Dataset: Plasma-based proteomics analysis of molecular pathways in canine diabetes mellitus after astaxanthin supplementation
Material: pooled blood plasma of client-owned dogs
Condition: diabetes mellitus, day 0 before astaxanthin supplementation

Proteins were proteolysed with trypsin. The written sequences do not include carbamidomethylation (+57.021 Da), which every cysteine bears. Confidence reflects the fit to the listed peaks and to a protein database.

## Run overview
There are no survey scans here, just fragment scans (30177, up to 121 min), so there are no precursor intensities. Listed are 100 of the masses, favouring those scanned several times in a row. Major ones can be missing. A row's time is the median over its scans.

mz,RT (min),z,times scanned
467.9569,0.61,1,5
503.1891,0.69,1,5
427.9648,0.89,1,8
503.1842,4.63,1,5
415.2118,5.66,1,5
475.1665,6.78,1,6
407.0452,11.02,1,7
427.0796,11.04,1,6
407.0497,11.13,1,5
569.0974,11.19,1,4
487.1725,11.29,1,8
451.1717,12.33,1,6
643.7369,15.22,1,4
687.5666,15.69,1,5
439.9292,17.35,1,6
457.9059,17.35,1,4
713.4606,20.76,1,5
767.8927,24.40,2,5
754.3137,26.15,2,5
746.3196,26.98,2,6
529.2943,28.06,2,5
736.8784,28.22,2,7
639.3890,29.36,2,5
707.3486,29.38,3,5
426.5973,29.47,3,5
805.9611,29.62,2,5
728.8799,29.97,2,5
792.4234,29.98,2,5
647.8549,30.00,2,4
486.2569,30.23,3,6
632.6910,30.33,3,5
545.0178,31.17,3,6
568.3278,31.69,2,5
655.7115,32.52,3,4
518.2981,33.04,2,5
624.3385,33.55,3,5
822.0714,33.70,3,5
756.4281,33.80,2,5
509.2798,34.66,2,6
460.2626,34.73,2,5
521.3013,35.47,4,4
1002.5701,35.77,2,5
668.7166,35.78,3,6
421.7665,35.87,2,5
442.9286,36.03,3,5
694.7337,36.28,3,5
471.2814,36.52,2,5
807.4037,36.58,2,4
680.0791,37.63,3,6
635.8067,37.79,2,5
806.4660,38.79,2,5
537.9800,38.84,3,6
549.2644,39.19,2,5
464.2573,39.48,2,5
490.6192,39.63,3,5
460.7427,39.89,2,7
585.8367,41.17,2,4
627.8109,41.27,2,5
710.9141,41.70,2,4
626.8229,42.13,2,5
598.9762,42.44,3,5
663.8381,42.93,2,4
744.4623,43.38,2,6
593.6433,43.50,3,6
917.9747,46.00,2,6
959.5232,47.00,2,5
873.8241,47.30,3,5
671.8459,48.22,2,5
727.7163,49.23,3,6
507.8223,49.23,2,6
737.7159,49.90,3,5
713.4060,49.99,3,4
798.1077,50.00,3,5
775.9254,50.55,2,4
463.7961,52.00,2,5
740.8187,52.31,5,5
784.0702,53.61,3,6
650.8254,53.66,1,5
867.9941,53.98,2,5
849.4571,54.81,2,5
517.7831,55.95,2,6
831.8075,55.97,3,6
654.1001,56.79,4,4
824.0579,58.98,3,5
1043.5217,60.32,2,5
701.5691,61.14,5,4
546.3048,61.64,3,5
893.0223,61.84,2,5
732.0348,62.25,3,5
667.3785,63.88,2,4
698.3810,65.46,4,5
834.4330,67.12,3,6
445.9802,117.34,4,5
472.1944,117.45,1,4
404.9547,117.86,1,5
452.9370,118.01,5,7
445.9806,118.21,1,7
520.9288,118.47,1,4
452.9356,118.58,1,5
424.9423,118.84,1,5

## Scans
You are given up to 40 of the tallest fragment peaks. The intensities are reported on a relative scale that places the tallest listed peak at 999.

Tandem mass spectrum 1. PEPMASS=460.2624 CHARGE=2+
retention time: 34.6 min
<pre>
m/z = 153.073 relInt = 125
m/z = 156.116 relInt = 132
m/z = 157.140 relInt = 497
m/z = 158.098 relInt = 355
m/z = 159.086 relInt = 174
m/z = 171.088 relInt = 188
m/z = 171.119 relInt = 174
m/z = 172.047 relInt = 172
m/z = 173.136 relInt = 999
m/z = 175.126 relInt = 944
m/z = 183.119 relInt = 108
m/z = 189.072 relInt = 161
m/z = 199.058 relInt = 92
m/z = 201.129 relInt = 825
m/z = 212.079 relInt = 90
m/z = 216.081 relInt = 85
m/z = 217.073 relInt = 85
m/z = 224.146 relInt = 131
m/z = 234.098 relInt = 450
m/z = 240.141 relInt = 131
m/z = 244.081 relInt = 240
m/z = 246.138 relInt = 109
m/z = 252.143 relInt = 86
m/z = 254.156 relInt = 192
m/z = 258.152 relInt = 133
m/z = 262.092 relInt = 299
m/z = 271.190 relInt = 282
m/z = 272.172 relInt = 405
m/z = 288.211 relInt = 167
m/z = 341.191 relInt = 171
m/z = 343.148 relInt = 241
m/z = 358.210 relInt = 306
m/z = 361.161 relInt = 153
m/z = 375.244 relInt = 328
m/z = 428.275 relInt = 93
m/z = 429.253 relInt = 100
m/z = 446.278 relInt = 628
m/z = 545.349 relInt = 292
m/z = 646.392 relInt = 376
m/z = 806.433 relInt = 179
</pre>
Suggested sequence: LCTVASLR
Confidence: 0.99
Explained peaks:
158.10 y1-NH3
175.13 y1
240.14 VAS-H2O internal
246.14 a2
258.15 VAS internal
271.19 y2-NH3
288.21 y2
343.15 CTV-H2O internal
358.21 y3-NH3
361.16 CTV internal
375.24 y3
428.28 y4-H2O
429.25 y4-NH3
446.28 y4
545.35 y5
646.39 y6
806.43 y7

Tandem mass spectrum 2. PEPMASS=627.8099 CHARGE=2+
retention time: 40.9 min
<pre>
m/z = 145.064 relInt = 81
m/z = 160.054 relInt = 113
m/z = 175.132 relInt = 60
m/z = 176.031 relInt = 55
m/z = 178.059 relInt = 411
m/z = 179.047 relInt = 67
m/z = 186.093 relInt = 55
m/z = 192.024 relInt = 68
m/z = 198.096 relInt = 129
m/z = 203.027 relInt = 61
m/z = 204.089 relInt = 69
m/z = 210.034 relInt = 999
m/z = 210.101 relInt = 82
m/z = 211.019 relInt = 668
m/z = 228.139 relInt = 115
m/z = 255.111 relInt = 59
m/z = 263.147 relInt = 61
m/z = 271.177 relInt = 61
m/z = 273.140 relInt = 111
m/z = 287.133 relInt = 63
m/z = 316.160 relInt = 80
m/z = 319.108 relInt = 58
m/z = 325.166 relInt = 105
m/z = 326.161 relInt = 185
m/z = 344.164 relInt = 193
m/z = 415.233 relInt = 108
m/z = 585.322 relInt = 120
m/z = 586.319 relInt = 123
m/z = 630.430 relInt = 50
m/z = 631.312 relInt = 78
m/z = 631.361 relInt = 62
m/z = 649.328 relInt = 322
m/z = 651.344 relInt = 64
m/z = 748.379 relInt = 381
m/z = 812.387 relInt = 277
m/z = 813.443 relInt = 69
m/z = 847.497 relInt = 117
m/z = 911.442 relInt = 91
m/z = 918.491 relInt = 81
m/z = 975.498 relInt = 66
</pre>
Suggested sequence: GSAGAVYPM(+15.99)VMR
Confidence: 0.45
Close rivals: GSAGAVYPMVM(+15.99)R 0.45
Positional isomers that this scan does not fully resolve.
Explained peaks under the best match:
145.06 b2
198.10 b3-H2O
255.11 b4-H2O
326.16 b5-H2O
344.16 b5
585.32 y5-CH4SO
649.33 y5
812.39 y6
911.44 y7
918.49 y8-CH4SO

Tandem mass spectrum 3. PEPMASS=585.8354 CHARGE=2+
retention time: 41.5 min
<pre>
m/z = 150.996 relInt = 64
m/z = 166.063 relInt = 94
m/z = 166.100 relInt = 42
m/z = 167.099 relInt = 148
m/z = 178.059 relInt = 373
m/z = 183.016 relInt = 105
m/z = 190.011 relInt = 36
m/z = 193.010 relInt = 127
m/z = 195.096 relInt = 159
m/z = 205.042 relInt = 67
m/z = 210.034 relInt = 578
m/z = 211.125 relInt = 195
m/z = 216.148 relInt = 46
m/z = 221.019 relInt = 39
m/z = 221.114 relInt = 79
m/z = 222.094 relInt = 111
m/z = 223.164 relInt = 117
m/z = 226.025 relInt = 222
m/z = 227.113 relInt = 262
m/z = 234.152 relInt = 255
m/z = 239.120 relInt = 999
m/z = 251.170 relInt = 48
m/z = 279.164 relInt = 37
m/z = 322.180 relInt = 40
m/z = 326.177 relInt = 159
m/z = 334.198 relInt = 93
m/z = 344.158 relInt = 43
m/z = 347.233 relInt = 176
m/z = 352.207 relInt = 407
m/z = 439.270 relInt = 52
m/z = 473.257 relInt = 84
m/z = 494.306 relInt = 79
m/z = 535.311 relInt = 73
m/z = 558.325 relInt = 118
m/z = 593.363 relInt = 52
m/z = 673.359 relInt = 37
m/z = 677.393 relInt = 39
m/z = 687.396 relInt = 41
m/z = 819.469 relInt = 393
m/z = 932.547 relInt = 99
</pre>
Suggested sequence: THLPEVFLSK
Confidence: 0.99
Explained peaks:
211.13 a2
221.11 b2-H2O
234.15 y2
239.12 b2
326.18 PEV internal
334.20 b3-H2O
347.23 y3
352.21 b3
494.31 y4
535.31 y9²⁺
593.36 y5
673.36 PEVFLS internal
677.39 b6
819.47 y7
932.55 y8

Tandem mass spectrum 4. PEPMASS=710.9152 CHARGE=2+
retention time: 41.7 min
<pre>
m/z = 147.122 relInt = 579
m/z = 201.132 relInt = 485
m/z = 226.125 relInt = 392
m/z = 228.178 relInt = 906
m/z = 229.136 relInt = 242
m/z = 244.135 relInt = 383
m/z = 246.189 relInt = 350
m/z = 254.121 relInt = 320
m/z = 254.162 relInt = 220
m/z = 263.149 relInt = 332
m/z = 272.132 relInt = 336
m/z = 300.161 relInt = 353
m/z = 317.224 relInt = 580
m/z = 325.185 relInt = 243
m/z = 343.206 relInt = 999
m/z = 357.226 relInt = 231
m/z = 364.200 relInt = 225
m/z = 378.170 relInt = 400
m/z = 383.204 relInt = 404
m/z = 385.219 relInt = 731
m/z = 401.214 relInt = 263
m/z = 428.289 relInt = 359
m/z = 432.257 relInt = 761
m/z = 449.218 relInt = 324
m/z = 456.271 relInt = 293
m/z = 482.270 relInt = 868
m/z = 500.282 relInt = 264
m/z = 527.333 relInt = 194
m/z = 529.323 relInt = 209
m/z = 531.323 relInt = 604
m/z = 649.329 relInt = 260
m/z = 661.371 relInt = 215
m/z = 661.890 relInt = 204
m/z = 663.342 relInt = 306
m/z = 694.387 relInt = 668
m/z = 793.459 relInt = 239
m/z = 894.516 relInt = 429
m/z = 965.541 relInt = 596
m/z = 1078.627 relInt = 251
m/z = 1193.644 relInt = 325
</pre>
Suggested sequence: VKDLATVYVDAVK
Confidence: 0.99
Explained peaks:
228.18 b2
244.14 KD internal
246.19 y2
300.16 DLA internal
317.22 y3
325.19 b3-H2O
343.21 b3
378.17 YVD internal
385.22 VDAV internal
401.21 DLAT internal
428.29 a4
432.26 y4
449.22 YVDA internal
456.27 b4
527.33 b5
531.32 y5
661.37 y12²⁺
694.39 y6
793.46 y7
894.52 y8
965.54 y9
1078.63 y10
1193.64 y11

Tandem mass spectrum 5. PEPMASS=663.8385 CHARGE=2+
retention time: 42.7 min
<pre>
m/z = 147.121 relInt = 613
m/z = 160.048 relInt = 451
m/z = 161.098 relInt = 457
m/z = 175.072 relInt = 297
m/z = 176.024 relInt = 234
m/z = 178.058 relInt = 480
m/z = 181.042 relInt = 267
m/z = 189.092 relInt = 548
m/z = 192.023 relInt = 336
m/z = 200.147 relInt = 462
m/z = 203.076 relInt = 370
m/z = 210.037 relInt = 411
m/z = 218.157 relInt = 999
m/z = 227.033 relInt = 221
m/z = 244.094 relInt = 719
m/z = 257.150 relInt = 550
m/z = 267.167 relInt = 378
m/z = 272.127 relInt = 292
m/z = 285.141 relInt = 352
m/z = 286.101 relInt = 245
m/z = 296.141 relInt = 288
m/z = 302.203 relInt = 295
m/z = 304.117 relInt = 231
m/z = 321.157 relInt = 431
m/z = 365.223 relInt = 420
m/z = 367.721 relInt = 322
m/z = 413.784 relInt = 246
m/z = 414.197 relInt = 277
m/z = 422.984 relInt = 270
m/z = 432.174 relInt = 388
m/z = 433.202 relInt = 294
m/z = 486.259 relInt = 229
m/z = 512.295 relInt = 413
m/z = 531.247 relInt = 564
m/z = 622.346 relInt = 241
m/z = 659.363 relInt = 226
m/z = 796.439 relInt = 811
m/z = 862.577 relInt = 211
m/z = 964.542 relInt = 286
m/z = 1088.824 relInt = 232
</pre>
Suggested sequence: TSDQVHFFFAK
Confidence: 0.99
Explained peaks:
161.10 a2
189.09 b2
218.16 y2
286.10 b3-H2O
304.12 b3
365.22 y3
432.17 b4
512.30 y4
531.25 b5
659.36 y5
796.44 y6

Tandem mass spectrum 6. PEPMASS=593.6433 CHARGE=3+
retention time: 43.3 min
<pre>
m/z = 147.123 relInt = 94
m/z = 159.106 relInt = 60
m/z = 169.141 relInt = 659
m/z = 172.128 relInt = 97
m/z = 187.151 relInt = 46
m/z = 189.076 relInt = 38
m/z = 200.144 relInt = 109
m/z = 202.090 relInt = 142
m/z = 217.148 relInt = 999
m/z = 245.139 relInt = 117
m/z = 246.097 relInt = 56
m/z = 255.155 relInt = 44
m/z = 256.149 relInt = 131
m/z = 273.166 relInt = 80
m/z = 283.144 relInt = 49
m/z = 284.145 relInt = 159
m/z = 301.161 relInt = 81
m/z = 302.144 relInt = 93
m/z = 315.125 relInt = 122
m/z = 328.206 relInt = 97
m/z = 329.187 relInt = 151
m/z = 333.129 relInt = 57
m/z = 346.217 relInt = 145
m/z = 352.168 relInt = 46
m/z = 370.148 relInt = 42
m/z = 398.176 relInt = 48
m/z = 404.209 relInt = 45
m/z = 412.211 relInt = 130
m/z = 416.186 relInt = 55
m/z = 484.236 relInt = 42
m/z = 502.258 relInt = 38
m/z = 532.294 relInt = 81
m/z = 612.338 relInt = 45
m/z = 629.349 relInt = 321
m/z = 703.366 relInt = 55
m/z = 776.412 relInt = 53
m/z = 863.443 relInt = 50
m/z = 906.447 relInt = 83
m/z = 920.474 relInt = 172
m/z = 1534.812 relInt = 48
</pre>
Suggested sequence: IMGGSVDAKGSFPWQAK
Confidence: 0.99
Explained peaks:
200.14 y2-H2O
217.15 a2
245.14 b2
246.10 MGG internal
284.15 b3-H2O
302.14 b3
328.21 y3-H2O
329.19 y3-NH3
333.13 MGGS internal
346.22 y3
502.26 b11²⁺
532.29 y4
612.34 y5-NH3
629.35 y5
776.41 y6
863.44 y7
920.47 y8
1534.81 y15

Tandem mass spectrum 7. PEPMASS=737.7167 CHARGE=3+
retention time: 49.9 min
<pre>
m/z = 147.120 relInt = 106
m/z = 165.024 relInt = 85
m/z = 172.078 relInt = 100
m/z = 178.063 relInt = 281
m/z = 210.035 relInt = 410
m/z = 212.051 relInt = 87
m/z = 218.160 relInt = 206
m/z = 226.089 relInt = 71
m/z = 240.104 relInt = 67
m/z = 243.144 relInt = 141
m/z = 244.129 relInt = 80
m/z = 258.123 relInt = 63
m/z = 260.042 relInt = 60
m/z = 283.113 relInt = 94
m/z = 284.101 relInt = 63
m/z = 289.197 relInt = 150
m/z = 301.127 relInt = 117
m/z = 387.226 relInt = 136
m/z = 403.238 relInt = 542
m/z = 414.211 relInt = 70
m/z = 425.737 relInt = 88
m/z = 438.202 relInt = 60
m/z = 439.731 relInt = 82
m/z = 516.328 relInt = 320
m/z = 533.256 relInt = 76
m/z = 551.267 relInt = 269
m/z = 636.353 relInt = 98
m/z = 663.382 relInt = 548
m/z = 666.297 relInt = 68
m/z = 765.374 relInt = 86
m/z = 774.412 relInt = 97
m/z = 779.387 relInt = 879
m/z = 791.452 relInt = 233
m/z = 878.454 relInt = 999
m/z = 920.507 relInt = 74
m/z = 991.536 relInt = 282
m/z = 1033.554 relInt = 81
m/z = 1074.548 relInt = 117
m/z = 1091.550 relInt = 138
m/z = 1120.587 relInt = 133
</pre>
Suggested sequence: LGEHNIDVLEGNEQFINAAK
Confidence: 0.99
Explained peaks:
147.12 y1
172.08 GN internal
218.16 y2
243.14 LE internal
289.20 y3
403.24 y4
414.21 LEGN internal
439.73 b8²⁺
516.33 y5
533.26 b5-H2O
551.27 b5
663.38 y6
774.41 y14²⁺
779.39 b7
791.45 y7
878.45 b8
920.51 y8
991.54 b9
1074.55 y10-NH3
1091.55 y10
1120.59 b10

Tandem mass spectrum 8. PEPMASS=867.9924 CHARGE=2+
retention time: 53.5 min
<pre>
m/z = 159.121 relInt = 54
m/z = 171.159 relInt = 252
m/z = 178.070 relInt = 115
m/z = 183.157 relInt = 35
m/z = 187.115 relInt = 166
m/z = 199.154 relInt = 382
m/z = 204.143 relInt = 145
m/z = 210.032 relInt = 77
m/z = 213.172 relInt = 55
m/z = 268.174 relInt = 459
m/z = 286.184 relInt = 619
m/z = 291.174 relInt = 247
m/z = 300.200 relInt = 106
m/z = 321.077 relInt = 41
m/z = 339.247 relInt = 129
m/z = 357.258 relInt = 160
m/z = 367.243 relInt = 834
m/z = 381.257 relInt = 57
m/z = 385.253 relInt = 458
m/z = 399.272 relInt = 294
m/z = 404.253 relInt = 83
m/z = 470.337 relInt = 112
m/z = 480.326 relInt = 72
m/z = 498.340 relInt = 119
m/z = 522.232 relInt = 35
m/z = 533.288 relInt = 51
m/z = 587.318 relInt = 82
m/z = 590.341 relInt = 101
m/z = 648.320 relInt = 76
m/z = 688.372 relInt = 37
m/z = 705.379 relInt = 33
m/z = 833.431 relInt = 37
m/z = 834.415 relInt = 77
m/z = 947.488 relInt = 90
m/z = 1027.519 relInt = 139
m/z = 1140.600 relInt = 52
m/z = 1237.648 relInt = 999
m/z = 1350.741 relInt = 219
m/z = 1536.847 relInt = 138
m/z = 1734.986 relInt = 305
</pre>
Suggested sequence: VVSVLPIGHQDWLSGK
Confidence: 0.99
Explained peaks:
187.12 y2-NH3
204.14 y2
268.17 b3-H2O
286.18 b3
291.17 y3
300.20 SVL internal
357.26 a4
367.24 b4-H2O
381.26 LPIG internal
385.25 b4
399.27 VSVL internal
404.25 y4
470.34 a5
480.33 b5-H2O
498.34 b5
533.29 PIGHQ internal
590.34 y5
648.32 PIGHQD internal
705.38 y6
833.43 y7
1027.52 y9
1140.60 y10
1237.65 y11
1350.74 y12
1536.85 y14
1734.99 precursor

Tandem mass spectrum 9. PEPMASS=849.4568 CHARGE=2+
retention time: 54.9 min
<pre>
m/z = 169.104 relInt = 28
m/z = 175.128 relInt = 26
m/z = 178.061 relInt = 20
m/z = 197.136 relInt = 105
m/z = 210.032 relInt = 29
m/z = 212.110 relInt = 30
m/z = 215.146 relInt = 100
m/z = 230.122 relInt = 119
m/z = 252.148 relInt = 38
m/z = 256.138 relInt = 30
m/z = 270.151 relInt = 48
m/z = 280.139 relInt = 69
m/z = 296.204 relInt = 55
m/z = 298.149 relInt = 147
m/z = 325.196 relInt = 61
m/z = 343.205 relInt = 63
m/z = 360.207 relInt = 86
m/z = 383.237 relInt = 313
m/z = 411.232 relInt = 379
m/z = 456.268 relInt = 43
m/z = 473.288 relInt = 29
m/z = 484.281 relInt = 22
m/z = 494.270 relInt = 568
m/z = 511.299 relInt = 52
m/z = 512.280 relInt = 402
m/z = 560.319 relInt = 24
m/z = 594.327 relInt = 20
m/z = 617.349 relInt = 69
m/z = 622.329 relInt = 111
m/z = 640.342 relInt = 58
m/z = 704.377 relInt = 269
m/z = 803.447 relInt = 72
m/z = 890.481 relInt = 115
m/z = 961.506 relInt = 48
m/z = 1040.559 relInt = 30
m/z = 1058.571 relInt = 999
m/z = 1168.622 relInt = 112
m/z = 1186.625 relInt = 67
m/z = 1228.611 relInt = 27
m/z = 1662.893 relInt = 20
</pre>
Suggested sequence: (-17.03)-QSVLTQPASVSGSLGQR
Confidence: 0.99
Explained peaks:
270.15 a3
280.14 b3-H2O
298.15 b3
325.20 LTQ-H2O internal
343.21 LTQ internal
360.21 y3
383.24 a4
411.23 b4
456.27 y4-NH3
473.29 y4
484.28 a5
494.27 b5-H2O
512.28 b5
560.32 y5
617.35 y6
622.33 b6-H2O
640.34 b6
704.38 y7
803.45 y8
890.48 y9
961.51 y10
1040.56 y11-H2O
1058.57 y11
1168.62 y12-H2O
1186.63 y12

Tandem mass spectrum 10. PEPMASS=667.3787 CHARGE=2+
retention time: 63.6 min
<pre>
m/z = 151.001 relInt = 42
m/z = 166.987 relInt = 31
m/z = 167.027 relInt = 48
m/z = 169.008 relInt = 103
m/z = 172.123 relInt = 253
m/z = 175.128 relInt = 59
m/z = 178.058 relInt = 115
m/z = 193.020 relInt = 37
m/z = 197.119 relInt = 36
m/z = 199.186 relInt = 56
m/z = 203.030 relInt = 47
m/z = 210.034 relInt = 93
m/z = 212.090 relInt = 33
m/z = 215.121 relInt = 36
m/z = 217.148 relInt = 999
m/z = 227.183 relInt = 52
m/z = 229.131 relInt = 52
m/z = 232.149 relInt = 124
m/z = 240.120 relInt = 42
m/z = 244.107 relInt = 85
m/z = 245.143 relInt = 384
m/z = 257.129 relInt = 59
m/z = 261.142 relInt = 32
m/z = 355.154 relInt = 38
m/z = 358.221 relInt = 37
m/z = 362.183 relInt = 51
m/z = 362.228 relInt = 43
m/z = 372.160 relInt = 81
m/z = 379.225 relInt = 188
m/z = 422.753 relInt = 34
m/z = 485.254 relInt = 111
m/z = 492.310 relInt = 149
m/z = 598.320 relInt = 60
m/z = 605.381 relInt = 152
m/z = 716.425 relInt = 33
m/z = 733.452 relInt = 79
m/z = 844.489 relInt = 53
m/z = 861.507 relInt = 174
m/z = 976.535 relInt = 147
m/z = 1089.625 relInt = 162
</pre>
Suggested sequence: MLLDQQLLFGR
Confidence: 0.99
Explained peaks:
215.12 y2-NH3
232.15 y2
358.22 b3
362.18 y3-NH3
372.16 DQQ internal
379.23 y3
422.75 y7-NH3²⁺
492.31 y4
605.38 y5
716.43 y6-NH3
733.45 y6
844.49 y7-NH3
861.51 y7
976.54 y8
1089.63 y9

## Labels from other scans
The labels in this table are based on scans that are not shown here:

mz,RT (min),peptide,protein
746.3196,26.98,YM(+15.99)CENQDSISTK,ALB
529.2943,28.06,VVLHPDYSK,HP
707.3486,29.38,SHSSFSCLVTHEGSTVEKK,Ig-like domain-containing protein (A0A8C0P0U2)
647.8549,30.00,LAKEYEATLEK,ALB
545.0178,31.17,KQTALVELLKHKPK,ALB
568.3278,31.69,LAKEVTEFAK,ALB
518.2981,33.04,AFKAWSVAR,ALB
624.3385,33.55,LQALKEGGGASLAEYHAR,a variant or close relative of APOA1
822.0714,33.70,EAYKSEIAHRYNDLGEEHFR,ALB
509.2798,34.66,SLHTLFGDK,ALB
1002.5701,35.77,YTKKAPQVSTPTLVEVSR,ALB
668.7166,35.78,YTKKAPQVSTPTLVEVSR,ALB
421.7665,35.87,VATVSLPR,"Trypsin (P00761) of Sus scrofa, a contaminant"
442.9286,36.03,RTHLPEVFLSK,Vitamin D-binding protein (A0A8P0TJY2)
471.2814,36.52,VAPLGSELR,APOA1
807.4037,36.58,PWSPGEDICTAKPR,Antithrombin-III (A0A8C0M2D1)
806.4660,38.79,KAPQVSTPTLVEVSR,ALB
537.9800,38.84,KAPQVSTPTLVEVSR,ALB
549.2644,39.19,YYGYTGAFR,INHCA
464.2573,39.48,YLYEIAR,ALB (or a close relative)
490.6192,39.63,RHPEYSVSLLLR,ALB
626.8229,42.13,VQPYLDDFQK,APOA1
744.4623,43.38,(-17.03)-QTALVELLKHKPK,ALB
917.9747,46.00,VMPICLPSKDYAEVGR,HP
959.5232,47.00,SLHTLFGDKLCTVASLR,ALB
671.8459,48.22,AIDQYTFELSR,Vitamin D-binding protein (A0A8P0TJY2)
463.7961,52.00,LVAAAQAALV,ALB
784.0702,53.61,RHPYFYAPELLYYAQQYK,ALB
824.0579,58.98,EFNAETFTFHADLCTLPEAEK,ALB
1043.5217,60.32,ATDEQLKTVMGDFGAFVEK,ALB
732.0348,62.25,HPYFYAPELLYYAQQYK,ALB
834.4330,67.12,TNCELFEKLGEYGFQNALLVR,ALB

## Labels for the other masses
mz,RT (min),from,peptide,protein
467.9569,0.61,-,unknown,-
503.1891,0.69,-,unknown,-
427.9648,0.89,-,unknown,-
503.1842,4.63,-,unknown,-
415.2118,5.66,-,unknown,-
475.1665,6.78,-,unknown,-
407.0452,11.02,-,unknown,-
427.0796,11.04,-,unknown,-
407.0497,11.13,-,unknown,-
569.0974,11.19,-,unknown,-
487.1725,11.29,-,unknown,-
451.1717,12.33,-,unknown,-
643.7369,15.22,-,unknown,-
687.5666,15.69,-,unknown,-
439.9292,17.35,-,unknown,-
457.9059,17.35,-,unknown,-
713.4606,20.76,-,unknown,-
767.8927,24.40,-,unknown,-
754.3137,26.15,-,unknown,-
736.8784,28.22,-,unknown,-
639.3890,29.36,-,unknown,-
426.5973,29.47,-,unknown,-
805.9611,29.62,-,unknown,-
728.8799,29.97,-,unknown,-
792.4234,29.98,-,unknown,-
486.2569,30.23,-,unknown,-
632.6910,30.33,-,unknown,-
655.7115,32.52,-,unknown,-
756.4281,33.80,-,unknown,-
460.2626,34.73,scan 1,LCTVASLR,ALB
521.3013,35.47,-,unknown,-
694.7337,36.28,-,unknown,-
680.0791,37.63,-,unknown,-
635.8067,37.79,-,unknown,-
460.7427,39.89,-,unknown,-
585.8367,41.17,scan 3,THLPEVFLSK,Vitamin D-binding protein (A0A8P0TJY2)
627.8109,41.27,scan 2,GSAGAVYPM(+15.99)VMR (site uncertain),Pregnancy zone protein-like (A0A8P0NTM6)
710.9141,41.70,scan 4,VKDLATVYVDAVK,APOA1
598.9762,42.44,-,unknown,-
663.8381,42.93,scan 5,TSDQVHFFFAK,Antithrombin-III (A0A8C0M2D1)
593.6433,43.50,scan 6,IMGGSVDAKGSFPWQAK,HP
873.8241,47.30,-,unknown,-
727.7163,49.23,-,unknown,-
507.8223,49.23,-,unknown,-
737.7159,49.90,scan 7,LGEHNIDVLEGNEQFINAAK,"Trypsin (P00761) of Sus scrofa, a contaminant"
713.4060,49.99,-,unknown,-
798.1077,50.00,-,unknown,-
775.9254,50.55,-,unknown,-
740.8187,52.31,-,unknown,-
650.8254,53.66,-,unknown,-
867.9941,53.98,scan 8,VVSVLPIGHQDWLSGK,Ig-like domain-containing protein (A0A8I3P3U9)
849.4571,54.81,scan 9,(-17.03)-QSVLTQPASVSGSLGQR,Ig-like domain-containing protein (A0A8C0P0U2)
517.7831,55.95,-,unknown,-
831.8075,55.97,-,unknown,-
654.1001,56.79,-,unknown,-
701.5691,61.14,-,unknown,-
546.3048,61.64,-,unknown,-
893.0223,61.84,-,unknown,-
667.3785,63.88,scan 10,MLLDQQLLFGR,INHCA
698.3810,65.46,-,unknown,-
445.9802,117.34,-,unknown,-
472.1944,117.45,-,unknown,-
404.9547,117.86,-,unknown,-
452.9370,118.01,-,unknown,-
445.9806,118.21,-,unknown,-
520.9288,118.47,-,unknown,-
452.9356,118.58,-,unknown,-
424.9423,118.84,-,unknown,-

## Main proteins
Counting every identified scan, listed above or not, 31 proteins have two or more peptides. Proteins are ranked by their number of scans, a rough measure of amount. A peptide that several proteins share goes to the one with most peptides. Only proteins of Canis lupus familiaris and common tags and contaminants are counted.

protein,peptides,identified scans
"Albumin (ALB, P49822)",83,349
"Haptoglobin (HP, P19006)",27,105
"Serotransferrin (INHCA, A0A8C0TKF4)",45,84
"Apolipoprotein A-I (APOA1, P02648)",33,80
"Vitamin D-binding protein (GC, A0A8P0TJY2)",24,54
Ig-like domain-containing protein (A0A8C0P0U2),10,36
Ig-like domain-containing protein (A0A8I3P3U9),14,31
"Alpha-2-HS-glycoprotein (AHSG, A0A8C0P2U0)",8,28
"Alpha-1-B glycoprotein (A1BG, A0A8I3MIF9)",15,26
Antithrombin-III (A0A8C0M2D1),11,21
Thiol proteinase inhibitor (A0A8C0Z0E7),11,21
"Apolipoprotein A-IV (APOA4, E2RE76)",15,19
"Pregnancy zone protein-like (LOC611458, A0A8P0NTM6)",10,18
"Trypsin (P00761, Sus scrofa), a common contaminant",5,16
"Hemoglobin subunit beta (HBB, P60524)",6,9
"Transferrin-like domain-containing protein (LOC477072, A0A8I3QAD7)",5,9
Ig-like domain-containing protein (A0A8I3RZS1),6,8
"Fetuin B (FETUB, A0A8C0NZ33)",3,8
"Hemoglobin subunit alpha (HBA, P60529)",4,7
"Serpin family A member 1 (SERPINA1, A0A8P0SPL0)",4,7
"Joining chain of multimeric IgA and IgM (JCHAIN, A0A8C0Q3V1)",4,6
"Apolipoprotein A-II (APOA2, E2RAK7)",4,5
"Plasma retinol-binding protein (RBP4, A0A8P0T552)",4,5
"Alpha-2-macroglobulin (A2M, A0A8C0PDB0)",3,4
Ig-like domain-containing protein (A0A8I3Q448),3,4
"Apoptosis inhibitor of macrophage (CD5L, W8VYQ1)",3,3
Ig-like domain-containing protein (A0A8C0Q611),2,3
"Serpin family F member 2 (SERPINF2, A0A8I3P3Z6)",2,2
"Angiotensinogen (AGT, A0A8C0NFU3)",2,2
"Transthyretin (TTR, A0A8C0YWX6)",2,2
"Apolipoprotein A-IV (APOA4, A0A8P0SHW2)",2,2